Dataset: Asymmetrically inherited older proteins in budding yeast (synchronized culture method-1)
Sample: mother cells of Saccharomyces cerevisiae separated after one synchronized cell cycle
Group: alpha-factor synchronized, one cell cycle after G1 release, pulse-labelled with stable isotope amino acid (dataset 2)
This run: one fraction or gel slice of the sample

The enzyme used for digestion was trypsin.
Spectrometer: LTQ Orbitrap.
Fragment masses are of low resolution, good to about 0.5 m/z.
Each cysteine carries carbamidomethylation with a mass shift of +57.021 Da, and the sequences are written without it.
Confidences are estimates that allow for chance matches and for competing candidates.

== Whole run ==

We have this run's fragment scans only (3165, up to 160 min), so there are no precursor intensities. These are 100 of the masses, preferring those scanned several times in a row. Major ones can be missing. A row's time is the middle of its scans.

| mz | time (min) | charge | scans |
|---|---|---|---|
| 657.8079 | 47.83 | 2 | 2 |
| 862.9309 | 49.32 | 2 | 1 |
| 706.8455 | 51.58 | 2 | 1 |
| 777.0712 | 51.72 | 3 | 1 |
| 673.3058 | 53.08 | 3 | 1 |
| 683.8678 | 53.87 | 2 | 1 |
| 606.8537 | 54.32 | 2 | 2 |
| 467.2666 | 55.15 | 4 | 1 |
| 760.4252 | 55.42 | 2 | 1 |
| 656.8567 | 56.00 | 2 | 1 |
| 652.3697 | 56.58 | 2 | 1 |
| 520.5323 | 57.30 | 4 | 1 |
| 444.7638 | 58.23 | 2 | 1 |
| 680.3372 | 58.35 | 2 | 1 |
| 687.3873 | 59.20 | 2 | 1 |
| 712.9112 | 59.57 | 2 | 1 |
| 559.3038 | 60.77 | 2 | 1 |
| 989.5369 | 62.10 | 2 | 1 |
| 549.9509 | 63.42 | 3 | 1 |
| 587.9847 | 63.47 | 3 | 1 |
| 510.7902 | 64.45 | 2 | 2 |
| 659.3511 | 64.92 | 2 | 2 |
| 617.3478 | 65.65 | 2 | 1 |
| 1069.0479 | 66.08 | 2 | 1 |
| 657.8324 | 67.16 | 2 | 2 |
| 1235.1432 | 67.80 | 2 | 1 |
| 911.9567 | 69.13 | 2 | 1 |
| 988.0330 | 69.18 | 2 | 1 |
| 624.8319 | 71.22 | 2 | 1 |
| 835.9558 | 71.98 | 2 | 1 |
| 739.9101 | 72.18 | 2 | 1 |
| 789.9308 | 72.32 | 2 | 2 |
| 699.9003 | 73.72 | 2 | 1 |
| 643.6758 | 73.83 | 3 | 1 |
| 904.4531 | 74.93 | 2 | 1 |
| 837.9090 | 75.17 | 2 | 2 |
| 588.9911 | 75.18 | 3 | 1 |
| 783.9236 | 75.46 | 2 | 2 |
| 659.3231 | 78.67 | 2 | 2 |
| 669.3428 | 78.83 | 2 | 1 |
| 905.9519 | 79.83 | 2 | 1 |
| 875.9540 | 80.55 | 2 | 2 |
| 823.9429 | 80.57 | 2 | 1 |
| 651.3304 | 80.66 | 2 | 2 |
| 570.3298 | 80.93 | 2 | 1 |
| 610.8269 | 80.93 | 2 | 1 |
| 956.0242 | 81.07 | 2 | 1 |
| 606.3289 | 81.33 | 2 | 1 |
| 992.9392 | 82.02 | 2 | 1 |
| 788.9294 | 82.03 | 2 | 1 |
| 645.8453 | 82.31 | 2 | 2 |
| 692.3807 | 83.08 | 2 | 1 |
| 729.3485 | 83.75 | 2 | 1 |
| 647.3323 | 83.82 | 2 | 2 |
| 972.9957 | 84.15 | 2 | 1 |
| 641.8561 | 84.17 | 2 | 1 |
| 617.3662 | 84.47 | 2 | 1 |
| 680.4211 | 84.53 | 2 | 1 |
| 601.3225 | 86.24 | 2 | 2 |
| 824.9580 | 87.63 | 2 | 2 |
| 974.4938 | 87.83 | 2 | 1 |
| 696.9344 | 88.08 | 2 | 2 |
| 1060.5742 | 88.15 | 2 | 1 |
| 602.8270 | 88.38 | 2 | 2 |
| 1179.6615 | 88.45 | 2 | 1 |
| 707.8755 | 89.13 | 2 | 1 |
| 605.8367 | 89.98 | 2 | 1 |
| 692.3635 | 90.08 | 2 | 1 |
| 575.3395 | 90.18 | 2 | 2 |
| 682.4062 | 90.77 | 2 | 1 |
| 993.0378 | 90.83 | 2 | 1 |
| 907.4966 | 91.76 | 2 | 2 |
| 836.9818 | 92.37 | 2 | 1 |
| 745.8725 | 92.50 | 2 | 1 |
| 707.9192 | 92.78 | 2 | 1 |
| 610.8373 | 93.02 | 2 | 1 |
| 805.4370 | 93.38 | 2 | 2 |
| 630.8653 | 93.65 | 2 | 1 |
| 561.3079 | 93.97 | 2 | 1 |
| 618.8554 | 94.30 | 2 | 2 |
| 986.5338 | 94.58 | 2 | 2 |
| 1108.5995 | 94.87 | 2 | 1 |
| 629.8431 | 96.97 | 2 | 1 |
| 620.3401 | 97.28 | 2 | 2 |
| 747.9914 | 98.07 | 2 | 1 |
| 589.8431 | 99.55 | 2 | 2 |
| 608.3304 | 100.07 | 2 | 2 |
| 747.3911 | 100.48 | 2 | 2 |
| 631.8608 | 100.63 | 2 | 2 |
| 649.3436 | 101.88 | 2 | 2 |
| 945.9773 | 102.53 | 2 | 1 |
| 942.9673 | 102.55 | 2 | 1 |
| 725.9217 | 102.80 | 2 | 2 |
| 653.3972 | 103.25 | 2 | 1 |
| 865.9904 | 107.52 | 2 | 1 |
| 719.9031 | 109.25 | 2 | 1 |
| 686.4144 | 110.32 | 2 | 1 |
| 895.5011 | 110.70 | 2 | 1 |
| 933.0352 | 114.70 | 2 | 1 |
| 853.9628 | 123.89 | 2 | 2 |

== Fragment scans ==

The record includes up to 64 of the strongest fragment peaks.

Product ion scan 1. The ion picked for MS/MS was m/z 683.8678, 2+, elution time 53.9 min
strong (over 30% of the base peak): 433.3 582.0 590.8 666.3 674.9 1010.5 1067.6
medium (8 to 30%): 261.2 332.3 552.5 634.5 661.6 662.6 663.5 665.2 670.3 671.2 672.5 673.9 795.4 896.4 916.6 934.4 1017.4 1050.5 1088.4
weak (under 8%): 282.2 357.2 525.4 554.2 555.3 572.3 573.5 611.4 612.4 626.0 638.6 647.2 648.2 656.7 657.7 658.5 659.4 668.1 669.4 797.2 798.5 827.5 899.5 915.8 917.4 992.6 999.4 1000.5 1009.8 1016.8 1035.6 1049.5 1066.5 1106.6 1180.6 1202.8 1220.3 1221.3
Peptide: VSIGNTDQLTANK(+6.02)
Probability: 99%
Protein: ATP-dependent RNA helicase DBP3 (DBP3, P20447)
Peak labels: {"282.2": "b_3-H2O", "357.2": "b_4", "552.5": "y_5", "554.2": "b_6-H2O", "555.3": "b_6-NH3", "572.3": "b_6", "582.0": "y_11-H2O²⁺", "590.8": "y_11²⁺", "634.5": "y_12²⁺", "659.4": "a_7", "663.5": "y_6-NH3", "669.4": "b_7-H2O", "670.3": "b_7-NH3", "671.2": "b_7-NH3+i", "674.9": "precursor-H2O²⁺", "795.4": "y_7", "896.4": "y_8", "992.6": "y_9-H2O", "1010.5": "y_9", "1049.5": "y_10-H2O", "1050.5": "y_10-NH3", "1067.6": "y_10", "1180.6": "y_11"}

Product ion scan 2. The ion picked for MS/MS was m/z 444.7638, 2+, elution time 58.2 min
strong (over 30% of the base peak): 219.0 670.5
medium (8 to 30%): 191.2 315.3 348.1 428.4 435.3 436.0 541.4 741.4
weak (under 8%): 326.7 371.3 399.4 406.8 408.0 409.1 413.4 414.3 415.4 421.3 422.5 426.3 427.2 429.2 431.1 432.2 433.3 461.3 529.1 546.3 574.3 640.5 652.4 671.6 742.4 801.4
Peptide: FAEIIPAK
Probability: 99%
Protein: Citrate synthase, mitochondrial (CIT1, P00890)
Peak labels: {"191.2": "a_2", "219.0": "b_2", "315.3": "y_3", "348.1": "b_3", "428.4": "y_4", "429.2": "y_4+i", "433.3": "a_4", "436.0": "precursor-H2O²⁺", "461.3": "b_4", "541.4": "y_5", "546.3": "a_5", "574.3": "b_5", "652.4": "y_6-H2O", "670.5": "y_6", "671.6": "y_6+i", "741.4": "y_7"}

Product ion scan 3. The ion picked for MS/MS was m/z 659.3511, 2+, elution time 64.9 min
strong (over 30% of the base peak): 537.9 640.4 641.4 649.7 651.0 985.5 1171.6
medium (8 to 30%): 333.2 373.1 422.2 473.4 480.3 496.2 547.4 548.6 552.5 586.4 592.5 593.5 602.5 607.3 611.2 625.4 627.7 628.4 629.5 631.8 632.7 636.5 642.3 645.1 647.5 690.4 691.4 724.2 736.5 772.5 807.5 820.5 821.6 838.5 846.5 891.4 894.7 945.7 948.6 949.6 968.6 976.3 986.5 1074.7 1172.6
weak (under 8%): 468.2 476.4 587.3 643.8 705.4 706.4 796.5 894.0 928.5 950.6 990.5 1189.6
Peptide: NEEVRPIFWK
Probability: 99%
Protein: Methylenetetrahydrofolate reductase 2 (MET13, P53128)
Peak labels: {"333.2": "y_2", "373.1": "b_3", "473.4": "y_7²⁺", "480.3": "y_3", "537.9": "y_8²⁺", "602.5": "y_9²⁺", "611.2": "b_5-NH3", "628.4": "b_5", "690.4": "y_5", "820.5": "b_7-H2O", "821.6": "b_7-H2O+i", "838.5": "b_7", "846.5": "y_6", "928.5": "y_7-NH3", "945.7": "y_7", "968.6": "b_8-NH3", "985.5": "b_8", "986.5": "b_8+i", "1074.7": "y_8", "1171.6": "b_9", "1172.6": "b_9+i"}

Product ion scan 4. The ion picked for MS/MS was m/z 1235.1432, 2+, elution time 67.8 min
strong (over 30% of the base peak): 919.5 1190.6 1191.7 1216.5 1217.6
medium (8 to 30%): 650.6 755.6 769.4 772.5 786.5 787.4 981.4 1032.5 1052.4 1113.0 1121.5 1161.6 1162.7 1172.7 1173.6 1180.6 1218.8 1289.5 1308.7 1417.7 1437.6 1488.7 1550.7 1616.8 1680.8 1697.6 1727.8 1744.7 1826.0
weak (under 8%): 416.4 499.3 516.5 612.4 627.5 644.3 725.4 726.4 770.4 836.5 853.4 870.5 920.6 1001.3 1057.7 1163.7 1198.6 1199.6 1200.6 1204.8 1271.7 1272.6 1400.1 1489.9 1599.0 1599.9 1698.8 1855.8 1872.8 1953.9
Peptide: VQQLQQQQAQQELFQQQLQK
Probability: 99%
Protein: Protein SLA2 (SLA2, P33338)
Peak labels: {"499.3": "y_4-NH3", "516.5": "y_4", "627.5": "y_5-NH3", "644.3": "y_5", "725.4": "b_6", "772.5": "y_6", "836.5": "b_7-NH3", "853.4": "b_7", "919.5": "y_7", "920.6": "y_7+i", "981.4": "b_8", "1001.3": "y_16²⁺", "1032.5": "y_8", "1052.4": "b_9", "1057.7": "y_17²⁺", "1121.5": "y_18²⁺", "1161.6": "y_9", "1162.7": "y_9+i", "1180.6": "b_10", "1271.7": "y_10-H2O", "1272.6": "y_10-NH3", "1289.5": "y_10", "1308.7": "b_11", "1417.7": "y_11", "1437.6": "b_12", "1488.7": "y_12", "1550.7": "b_13", "1616.8": "y_13", "1680.8": "b_14-NH3", "1697.6": "b_14", "1698.8": "b_14+i", "1727.8": "y_14-NH3", "1744.7": "y_14", "1826.0": "b_15", "1855.8": "y_15-NH3", "1872.8": "y_15", "1953.9": "b_16"}

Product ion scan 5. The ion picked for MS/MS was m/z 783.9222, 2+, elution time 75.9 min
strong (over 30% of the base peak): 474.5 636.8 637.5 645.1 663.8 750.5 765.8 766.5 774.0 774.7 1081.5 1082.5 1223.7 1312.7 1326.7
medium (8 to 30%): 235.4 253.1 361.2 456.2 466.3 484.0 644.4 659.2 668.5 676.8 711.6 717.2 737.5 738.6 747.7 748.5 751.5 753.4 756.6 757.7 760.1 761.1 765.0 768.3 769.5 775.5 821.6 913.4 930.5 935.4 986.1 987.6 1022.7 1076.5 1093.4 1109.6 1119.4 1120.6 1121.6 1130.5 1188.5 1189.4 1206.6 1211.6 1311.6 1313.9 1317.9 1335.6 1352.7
Peptide: TLENSSNALYLTLK
Probability: 99%
Protein: Large ribosomal subunit protein uL10m (MRPL11, P36521)
Peak labels: {"361.2": "y_3", "474.5": "y_4", "637.5": "y_5", "676.8": "y_12²⁺", "750.5": "y_6", "751.5": "y_6+i", "774.7": "precursor-H2O²⁺", "821.6": "y_7", "913.4": "b_9-NH3", "930.5": "b_9", "935.4": "y_8", "1022.7": "y_9", "1076.5": "b_10-NH3", "1093.4": "b_10", "1109.6": "y_10", "1188.5": "b_11-H2O", "1206.6": "b_11", "1223.7": "y_11", "1335.6": "y_12-NH3", "1352.7": "y_12"}

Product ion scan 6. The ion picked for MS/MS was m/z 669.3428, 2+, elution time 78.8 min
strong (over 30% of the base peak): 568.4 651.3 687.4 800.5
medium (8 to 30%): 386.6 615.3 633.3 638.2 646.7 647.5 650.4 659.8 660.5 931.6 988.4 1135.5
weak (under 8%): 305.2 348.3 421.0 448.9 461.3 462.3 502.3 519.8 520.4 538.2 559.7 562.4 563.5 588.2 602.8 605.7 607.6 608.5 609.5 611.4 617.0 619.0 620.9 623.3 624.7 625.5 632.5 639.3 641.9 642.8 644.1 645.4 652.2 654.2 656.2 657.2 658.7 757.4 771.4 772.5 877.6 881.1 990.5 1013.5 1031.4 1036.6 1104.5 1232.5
Peptide: TTFGMLPELNSK
Probability: 99%
Protein: ER-derived vesicles protein ERV29 (ERV29, P53337)
Peak labels: {"348.3": "y_3", "461.3": "y_4", "538.2": "b_5", "568.4": "y_10²⁺", "619.0": "y_11²⁺", "623.3": "a_6", "633.3": "b_6-H2O", "651.3": "b_6", "652.2": "b_6+i", "660.5": "precursor-H2O²⁺", "687.4": "y_6", "800.5": "y_7", "931.6": "y_8", "988.4": "y_9", "990.5": "b_9", "1104.5": "b_10", "1135.5": "y_10"}

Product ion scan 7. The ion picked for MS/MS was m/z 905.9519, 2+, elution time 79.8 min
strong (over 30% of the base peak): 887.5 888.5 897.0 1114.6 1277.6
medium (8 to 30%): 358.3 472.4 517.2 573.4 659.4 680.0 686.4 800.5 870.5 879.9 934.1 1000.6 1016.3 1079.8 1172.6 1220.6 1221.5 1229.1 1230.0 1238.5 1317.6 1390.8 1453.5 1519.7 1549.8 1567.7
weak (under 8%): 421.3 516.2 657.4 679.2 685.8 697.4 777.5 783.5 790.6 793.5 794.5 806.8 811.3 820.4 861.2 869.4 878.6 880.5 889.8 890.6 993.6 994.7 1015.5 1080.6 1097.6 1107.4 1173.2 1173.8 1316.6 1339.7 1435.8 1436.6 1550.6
Peptide: QYELYNLSNLTNNPK
Probability: 99%
Protein: Increased sodium tolerance protein 2 (IST2, P38250)
Peak labels: {"358.3": "y_3", "421.3": "b_3", "472.4": "y_4", "516.2": "b_4-H2O", "517.2": "b_4-NH3", "573.4": "y_5", "679.2": "b_5-H2O", "686.4": "y_6", "697.4": "b_5", "793.5": "b_6-H2O", "794.5": "b_6-NH3", "800.5": "y_7", "811.3": "b_6", "869.4": "y_8-H2O", "870.5": "y_8-NH3", "887.5": "y_8", "897.0": "precursor-H2O²⁺", "993.6": "b_8-H2O", "1000.6": "y_9", "1114.6": "y_10", "1220.6": "b_10-H2O", "1221.5": "b_10-NH3", "1238.5": "b_10", "1277.6": "y_11", "1339.7": "b_11", "1390.8": "y_12", "1435.8": "b_12-H2O", "1453.5": "b_12", "1519.7": "y_13", "1549.8": "b_13-H2O", "1567.7": "b_13"}

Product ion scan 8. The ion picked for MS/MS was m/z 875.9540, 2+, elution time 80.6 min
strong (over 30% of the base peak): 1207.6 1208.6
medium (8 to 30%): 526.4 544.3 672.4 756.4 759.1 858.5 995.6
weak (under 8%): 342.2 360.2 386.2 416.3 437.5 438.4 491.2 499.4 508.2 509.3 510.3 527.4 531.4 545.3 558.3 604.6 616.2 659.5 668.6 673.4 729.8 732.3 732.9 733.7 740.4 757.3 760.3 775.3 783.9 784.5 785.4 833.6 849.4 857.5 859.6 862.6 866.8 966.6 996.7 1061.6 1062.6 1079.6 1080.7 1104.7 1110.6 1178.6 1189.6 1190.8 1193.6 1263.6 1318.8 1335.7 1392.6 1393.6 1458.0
Peptide: LASSGQPDPLINTYFK
Probability: 99%
Protein: Myosin-5 (MYO5, Q04439)
Peak labels: {"416.3": "b_5", "526.4": "b_6-H2O", "544.3": "b_6", "545.3": "b_6+i", "558.3": "y_4", "604.6": "y_10²⁺", "672.4": "y_5", "673.4": "y_5+i", "740.4": "y_13²⁺", "756.4": "b_8", "757.3": "b_8+i", "783.9": "y_14²⁺", "785.4": "y_6", "995.6": "y_8", "996.7": "y_8+i", "1061.6": "b_11-H2O", "1079.6": "b_11", "1080.7": "b_11+i", "1110.6": "y_9", "1189.6": "y_10-H2O", "1193.6": "b_12", "1207.6": "y_10", "1208.6": "y_10+i", "1335.7": "y_11"}

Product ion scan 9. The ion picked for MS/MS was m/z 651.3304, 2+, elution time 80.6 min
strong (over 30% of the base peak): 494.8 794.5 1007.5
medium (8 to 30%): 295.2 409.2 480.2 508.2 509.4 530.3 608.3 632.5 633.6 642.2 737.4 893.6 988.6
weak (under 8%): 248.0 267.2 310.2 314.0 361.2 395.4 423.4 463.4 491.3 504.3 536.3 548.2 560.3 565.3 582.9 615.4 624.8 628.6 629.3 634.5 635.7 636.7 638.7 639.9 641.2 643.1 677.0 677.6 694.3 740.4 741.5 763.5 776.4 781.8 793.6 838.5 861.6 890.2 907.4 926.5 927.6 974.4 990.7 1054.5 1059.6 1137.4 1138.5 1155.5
Peptide: FFNVGEVNFTK
Probability: 99%
Protein: tRNA ligase (TRL1, P09880)
Peak labels: {"267.2": "a_2", "295.2": "b_2", "395.4": "y_3", "409.2": "b_3", "480.2": "a_4", "504.3": "y_9²⁺", "508.2": "b_4", "565.3": "b_5", "608.3": "y_5", "642.2": "precursor-H2O²⁺", "694.3": "b_6", "737.4": "y_6", "793.6": "b_7", "794.5": "y_7", "893.6": "y_8", "907.4": "b_8", "1007.5": "y_9", "1054.5": "b_9", "1155.5": "b_10"}

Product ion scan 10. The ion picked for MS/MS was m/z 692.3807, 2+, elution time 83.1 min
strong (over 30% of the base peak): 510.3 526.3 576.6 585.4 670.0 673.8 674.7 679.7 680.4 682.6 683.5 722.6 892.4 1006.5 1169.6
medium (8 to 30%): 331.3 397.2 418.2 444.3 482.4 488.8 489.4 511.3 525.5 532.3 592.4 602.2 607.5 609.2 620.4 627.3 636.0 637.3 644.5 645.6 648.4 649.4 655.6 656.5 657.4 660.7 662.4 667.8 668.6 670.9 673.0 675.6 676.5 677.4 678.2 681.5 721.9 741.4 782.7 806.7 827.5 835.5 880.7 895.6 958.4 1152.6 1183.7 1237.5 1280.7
Peptide: LTYNGIDYLALK
Probability: 99%
Protein: Serine/threonine-protein kinase RIO2 (RIO2, P40160)
Peak labels: {"331.3": "y_3", "444.3": "y_4", "532.3": "b_5-NH3", "585.4": "y_10²⁺", "607.5": "y_5", "636.0": "y_11²⁺", "644.5": "b_6-H2O", "662.4": "b_6", "683.5": "precursor-H2O²⁺", "722.6": "y_6", "835.5": "y_7", "892.4": "y_8", "1006.5": "y_9", "1152.6": "y_10-NH3", "1169.6": "y_10", "1237.5": "b_11"}

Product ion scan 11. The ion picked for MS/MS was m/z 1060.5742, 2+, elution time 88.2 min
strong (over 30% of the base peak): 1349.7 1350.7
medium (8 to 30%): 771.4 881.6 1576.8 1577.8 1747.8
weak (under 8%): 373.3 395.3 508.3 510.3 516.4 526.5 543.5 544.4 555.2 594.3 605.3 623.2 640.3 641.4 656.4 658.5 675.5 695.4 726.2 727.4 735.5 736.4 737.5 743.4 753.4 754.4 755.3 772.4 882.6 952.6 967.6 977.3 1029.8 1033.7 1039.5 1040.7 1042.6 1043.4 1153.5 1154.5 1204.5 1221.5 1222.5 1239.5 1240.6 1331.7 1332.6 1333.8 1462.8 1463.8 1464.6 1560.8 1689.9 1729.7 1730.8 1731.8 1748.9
Peptide: MPTTINIPVNSAPGALGLPEK
Probability: 99%
Protein: Thiosulfate sulfurtransferase RDL2, mitochondrial (RDL2, Q08742)
Peak labels: {"373.3": "y_3", "543.5": "y_5", "640.3": "b_6-H2O", "656.4": "y_6", "658.5": "b_6", "743.4": "a_7", "753.4": "b_7-H2O", "771.4": "b_7", "772.4": "b_7+i", "881.6": "y_9", "882.6": "y_9+i", "952.6": "y_10", "1039.5": "y_11", "1153.5": "y_12", "1154.5": "y_12+i", "1221.5": "b_12-H2O", "1222.5": "b_12-NH3", "1239.5": "b_12", "1240.6": "b_12+i", "1332.6": "y_14-NH3", "1333.8": "y_14-NH3+i", "1349.7": "y_14", "1350.7": "y_14+i", "1462.8": "y_15", "1463.8": "y_15+i", "1576.8": "y_16", "1689.9": "y_17", "1730.8": "b_18-NH3", "1731.8": "b_18-NH3+i", "1747.8": "b_18", "1748.9": "b_18+i"}

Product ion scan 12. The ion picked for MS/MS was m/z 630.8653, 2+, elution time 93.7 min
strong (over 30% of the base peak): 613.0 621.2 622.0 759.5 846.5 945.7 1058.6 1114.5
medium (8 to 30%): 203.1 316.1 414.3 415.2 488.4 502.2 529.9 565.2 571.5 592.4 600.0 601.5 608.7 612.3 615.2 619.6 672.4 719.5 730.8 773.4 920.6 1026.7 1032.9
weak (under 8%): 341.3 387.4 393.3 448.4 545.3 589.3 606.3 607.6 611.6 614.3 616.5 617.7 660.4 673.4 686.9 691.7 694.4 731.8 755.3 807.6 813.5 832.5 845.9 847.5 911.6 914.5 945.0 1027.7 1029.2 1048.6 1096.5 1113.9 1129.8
Peptide: MAIVSSAIDLIK
Probability: 99%
Protein: Ran-specific GTPase-activating protein 30 (YRB30, P53107)
Peak labels: {"203.1": "b_2", "316.1": "b_3", "415.2": "b_4", "488.4": "y_4", "502.2": "b_5", "529.9": "y_10²⁺", "565.2": "y_11²⁺", "589.3": "b_6", "601.5": "y_5", "660.4": "b_7", "672.4": "y_6", "673.4": "y_6+i", "759.5": "y_7", "773.4": "b_8", "846.5": "y_8", "847.5": "y_8+i", "945.7": "y_9", "1058.6": "y_10", "1114.5": "b_11", "1129.8": "y_11"}

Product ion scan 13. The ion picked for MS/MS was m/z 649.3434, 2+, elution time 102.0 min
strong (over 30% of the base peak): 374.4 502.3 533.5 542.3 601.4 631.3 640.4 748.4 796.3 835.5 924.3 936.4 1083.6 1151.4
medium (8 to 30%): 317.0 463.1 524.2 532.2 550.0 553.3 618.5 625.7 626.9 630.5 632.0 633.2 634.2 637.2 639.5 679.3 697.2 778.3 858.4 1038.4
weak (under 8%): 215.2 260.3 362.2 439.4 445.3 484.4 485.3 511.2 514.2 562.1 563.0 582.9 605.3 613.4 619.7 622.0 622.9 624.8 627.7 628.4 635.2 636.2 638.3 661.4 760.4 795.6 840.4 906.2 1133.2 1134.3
Peptide: DVFTSFVQNIK
Probability: 99%
Protein: Serine/threonine-protein kinase STE20 (STE20, Q03497)
Peak labels: {"215.2": "b_2", "260.3": "y_2", "362.2": "b_3", "374.4": "y_3", "445.3": "b_4-H2O", "463.1": "b_4", "502.3": "y_4", "532.2": "b_5-H2O", "542.3": "y_9²⁺", "550.0": "b_5", "601.4": "y_5", "640.4": "precursor-H2O²⁺", "679.3": "b_6-H2O", "697.2": "b_6", "748.4": "y_6", "778.3": "b_7-H2O", "796.3": "b_7", "835.5": "y_7", "924.3": "b_8", "936.4": "y_8", "1038.4": "b_9", "1083.6": "y_9", "1151.4": "b_10"}

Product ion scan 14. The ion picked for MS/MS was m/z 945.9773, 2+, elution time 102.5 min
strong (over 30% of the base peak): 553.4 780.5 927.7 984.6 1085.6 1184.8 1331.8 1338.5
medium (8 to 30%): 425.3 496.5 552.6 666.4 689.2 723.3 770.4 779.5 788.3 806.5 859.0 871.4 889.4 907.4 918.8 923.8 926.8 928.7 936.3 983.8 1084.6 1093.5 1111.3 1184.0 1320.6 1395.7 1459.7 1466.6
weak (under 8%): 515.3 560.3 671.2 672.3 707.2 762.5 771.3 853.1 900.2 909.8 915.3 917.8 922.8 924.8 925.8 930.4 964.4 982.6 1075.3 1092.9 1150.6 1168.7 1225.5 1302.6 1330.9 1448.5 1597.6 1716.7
Peptide: SSEGAQFVTGFGGIGAMLR(+6.02)
Probability: 99%
Protein: Eukaryotic peptide chain release factor subunit 1 (SUP45, P12385)
Peak labels: {"425.3": "y_3", "496.5": "y_4", "553.4": "y_5", "560.3": "b_6", "666.4": "y_6", "689.2": "b_7-H2O", "707.2": "b_7", "723.3": "y_7", "762.5": "y_8-H2O", "780.5": "y_8", "788.3": "b_8-H2O", "806.5": "b_8", "859.0": "y_17²⁺", "889.4": "b_9-H2O", "907.4": "b_9", "927.7": "y_9", "928.7": "y_9+i", "964.4": "b_10", "984.6": "y_10", "1085.6": "y_11", "1093.5": "b_11-H2O", "1111.3": "b_11", "1150.6": "b_12-H2O", "1168.7": "b_12", "1184.8": "y_12", "1225.5": "b_13", "1320.6": "b_14-H2O", "1331.8": "y_13", "1338.5": "b_14", "1395.7": "b_15", "1459.7": "y_14", "1466.6": "b_16", "1597.6": "b_17"}

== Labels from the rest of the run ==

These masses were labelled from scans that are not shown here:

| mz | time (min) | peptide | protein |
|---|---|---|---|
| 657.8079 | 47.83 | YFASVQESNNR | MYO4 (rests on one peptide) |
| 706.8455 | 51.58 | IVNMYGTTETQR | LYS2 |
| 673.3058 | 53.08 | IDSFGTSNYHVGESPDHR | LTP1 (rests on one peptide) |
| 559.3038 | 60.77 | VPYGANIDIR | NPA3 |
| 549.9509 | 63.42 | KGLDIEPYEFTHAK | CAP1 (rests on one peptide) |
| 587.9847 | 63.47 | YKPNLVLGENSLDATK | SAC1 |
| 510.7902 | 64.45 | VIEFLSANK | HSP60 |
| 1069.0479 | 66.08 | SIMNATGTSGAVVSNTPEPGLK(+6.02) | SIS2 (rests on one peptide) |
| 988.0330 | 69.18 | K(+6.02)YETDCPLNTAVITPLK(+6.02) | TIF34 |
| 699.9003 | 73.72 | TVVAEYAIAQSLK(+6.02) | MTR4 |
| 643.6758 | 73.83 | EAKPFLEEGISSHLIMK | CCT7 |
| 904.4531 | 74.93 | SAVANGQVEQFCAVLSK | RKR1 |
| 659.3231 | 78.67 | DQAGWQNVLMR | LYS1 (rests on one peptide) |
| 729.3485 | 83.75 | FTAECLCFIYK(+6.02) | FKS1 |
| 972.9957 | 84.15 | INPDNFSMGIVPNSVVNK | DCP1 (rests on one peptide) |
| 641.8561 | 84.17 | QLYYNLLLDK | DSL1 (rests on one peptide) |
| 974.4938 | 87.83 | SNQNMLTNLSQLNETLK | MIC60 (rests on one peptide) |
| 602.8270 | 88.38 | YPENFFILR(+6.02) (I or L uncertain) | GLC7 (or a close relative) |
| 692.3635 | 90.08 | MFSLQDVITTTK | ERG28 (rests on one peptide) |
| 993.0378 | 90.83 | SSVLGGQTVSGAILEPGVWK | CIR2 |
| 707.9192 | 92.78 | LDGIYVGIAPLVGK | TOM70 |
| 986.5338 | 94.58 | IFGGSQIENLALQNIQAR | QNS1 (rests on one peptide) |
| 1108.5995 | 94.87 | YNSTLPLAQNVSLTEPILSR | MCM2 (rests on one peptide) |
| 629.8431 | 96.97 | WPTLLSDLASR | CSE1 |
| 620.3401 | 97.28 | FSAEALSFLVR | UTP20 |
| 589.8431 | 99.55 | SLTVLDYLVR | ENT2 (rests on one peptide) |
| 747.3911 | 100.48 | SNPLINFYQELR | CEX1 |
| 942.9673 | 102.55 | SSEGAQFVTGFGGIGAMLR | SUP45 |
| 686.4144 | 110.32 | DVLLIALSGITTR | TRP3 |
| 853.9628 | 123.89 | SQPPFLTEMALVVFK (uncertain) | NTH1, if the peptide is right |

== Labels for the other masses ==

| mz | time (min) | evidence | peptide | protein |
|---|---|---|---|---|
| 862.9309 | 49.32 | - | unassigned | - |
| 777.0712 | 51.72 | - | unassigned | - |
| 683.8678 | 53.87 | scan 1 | VSIGNTDQLTANK(+6.02) | DBP3 |
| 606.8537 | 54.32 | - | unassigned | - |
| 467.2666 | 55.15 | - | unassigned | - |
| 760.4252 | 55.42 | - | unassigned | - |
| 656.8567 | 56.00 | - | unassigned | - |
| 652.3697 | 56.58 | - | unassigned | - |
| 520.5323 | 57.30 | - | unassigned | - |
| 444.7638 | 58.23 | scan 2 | FAEIIPAK | CIT1 |
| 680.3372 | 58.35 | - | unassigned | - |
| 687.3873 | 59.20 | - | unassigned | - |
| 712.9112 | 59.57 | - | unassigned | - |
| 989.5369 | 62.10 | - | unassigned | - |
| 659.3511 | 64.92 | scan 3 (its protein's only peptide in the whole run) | NEEVRPIFWK | MET13 (rests on one peptide) |
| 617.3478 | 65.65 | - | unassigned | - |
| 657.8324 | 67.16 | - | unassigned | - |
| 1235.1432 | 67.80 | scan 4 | VQQLQQQQAQQELFQQQLQK | SLA2 |
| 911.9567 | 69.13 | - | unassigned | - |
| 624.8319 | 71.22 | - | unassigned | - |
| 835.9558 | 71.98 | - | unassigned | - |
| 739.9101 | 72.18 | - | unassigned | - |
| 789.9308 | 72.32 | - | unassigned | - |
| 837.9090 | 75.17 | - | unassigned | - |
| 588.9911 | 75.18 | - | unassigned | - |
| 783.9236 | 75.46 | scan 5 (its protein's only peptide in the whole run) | TLENSSNALYLTLK | MRPL11 (rests on one peptide) |
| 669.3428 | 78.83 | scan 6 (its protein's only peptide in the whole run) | TTFGMLPELNSK | ERV29 (rests on one peptide) |
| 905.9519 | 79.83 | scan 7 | QYELYNLSNLTNNPK | IST2 |
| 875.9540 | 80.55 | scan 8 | LASSGQPDPLINTYFK | MYO5 |
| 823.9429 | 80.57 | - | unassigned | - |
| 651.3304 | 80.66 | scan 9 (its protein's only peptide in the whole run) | FFNVGEVNFTK | TRL1 (rests on one peptide) |
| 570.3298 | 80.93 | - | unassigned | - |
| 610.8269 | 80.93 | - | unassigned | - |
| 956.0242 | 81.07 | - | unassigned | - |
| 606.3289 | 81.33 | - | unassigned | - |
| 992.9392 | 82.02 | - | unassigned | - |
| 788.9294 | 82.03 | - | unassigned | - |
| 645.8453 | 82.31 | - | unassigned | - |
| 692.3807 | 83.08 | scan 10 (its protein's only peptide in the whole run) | LTYNGIDYLALK | RIO2 (rests on one peptide) |
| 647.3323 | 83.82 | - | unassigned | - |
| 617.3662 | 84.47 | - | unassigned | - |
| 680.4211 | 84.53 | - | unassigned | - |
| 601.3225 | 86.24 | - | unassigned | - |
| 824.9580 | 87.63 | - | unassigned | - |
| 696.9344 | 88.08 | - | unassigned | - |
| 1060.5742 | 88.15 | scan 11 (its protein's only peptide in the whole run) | MPTTINIPVNSAPGALGLPEK | RDL2 (rests on one peptide) |
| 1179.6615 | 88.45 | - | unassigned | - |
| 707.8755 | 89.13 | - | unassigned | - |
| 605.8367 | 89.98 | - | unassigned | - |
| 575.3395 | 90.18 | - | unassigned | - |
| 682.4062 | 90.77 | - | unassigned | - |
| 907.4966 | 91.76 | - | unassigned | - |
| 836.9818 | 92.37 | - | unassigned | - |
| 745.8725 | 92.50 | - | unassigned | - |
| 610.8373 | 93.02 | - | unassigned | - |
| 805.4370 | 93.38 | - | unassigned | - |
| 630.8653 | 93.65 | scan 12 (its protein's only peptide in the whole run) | MAIVSSAIDLIK | YRB30 (rests on one peptide) |
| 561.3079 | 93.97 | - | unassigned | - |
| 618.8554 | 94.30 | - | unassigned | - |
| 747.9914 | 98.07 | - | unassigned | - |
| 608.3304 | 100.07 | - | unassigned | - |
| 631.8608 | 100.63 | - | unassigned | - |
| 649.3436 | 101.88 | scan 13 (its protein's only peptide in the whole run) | DVFTSFVQNIK | STE20 (rests on one peptide) |
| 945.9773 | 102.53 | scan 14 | SSEGAQFVTGFGGIGAMLR(+6.02) | SUP45 |
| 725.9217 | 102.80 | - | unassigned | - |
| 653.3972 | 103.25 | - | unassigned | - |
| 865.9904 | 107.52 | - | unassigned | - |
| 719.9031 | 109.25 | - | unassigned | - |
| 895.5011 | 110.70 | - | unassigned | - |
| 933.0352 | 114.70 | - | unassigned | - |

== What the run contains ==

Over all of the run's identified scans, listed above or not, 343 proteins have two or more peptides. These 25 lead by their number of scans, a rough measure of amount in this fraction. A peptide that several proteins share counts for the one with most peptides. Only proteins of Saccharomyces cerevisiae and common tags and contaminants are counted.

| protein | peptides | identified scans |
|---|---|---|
| Phosphoglycerate kinase (PGK1, P00560) | 4 | 37 |
| Heat shock protein SSA1 (SSA1, P10591) | 7 | 24 |
| Large ribosomal subunit protein uL22A (RPL17A, P05740) | 3 | 24 |
| Ribosome-associated molecular chaperone SSB2 (SSB2, P40150) | 6 | 23 |
| Pyruvate kinase 1 (CDC19, P00549) | 6 | 21 |
| Elongation factor 2 (EFT1, P32324) | 10 | 19 |
| Acetyl-CoA carboxylase (ACC1, Q00955) | 12 | 16 |
| Enolase 2 (ENO2, P00925) | 5 | 15 |
| Importin subunit beta-4 (KAP123, P40069) | 10 | 13 |
| Fatty acid synthase subunit alpha (FAS2, P19097) | 9 | 13 |
| Pyruvate decarboxylase isozyme 1 (PDC1, P06169) | 4 | 13 |
| Large ribosomal subunit protein uL29A (RPL35A, P0CX84) | 3 | 13 |
| Fructose-bisphosphate aldolase (FBA1, P14540) | 4 | 12 |
| Fatty acid synthase subunit beta (FAS1, P07149) | 9 | 11 |
| Hexokinase-2 (HXK2, P04807) | 6 | 11 |
| Phosphatidylinositol-3-phosphatase SAC1 (SAC1, P32368) | 7 | 9 |
| Coatomer subunit alpha (COP1, P53622) | 7 | 9 |
| ATP synthase subunit beta, mitochondrial (ATP2, P00830) | 7 | 9 |
| Elongation factor 3A (YEF3, P16521) | 5 | 9 |
| Elongation factor 1-alpha (TEF1, P02994) | 4 | 9 |
| Protein SCP160 (SCP160, P06105) | 7 | 8 |
| 3-isopropylmalate dehydratase (LEU1, P07264) | 6 | 8 |
| 5-methyltetrahydropteroyltriglutamate--homocysteine methyltransferase (MET6, P05694) | 6 | 8 |
| S-adenosylmethionine synthase 2 (SAM2, P19358) | 5 | 8 |
| Lysine--tRNA ligase, cytoplasmic (KRS1, P15180) | 5 | 8 |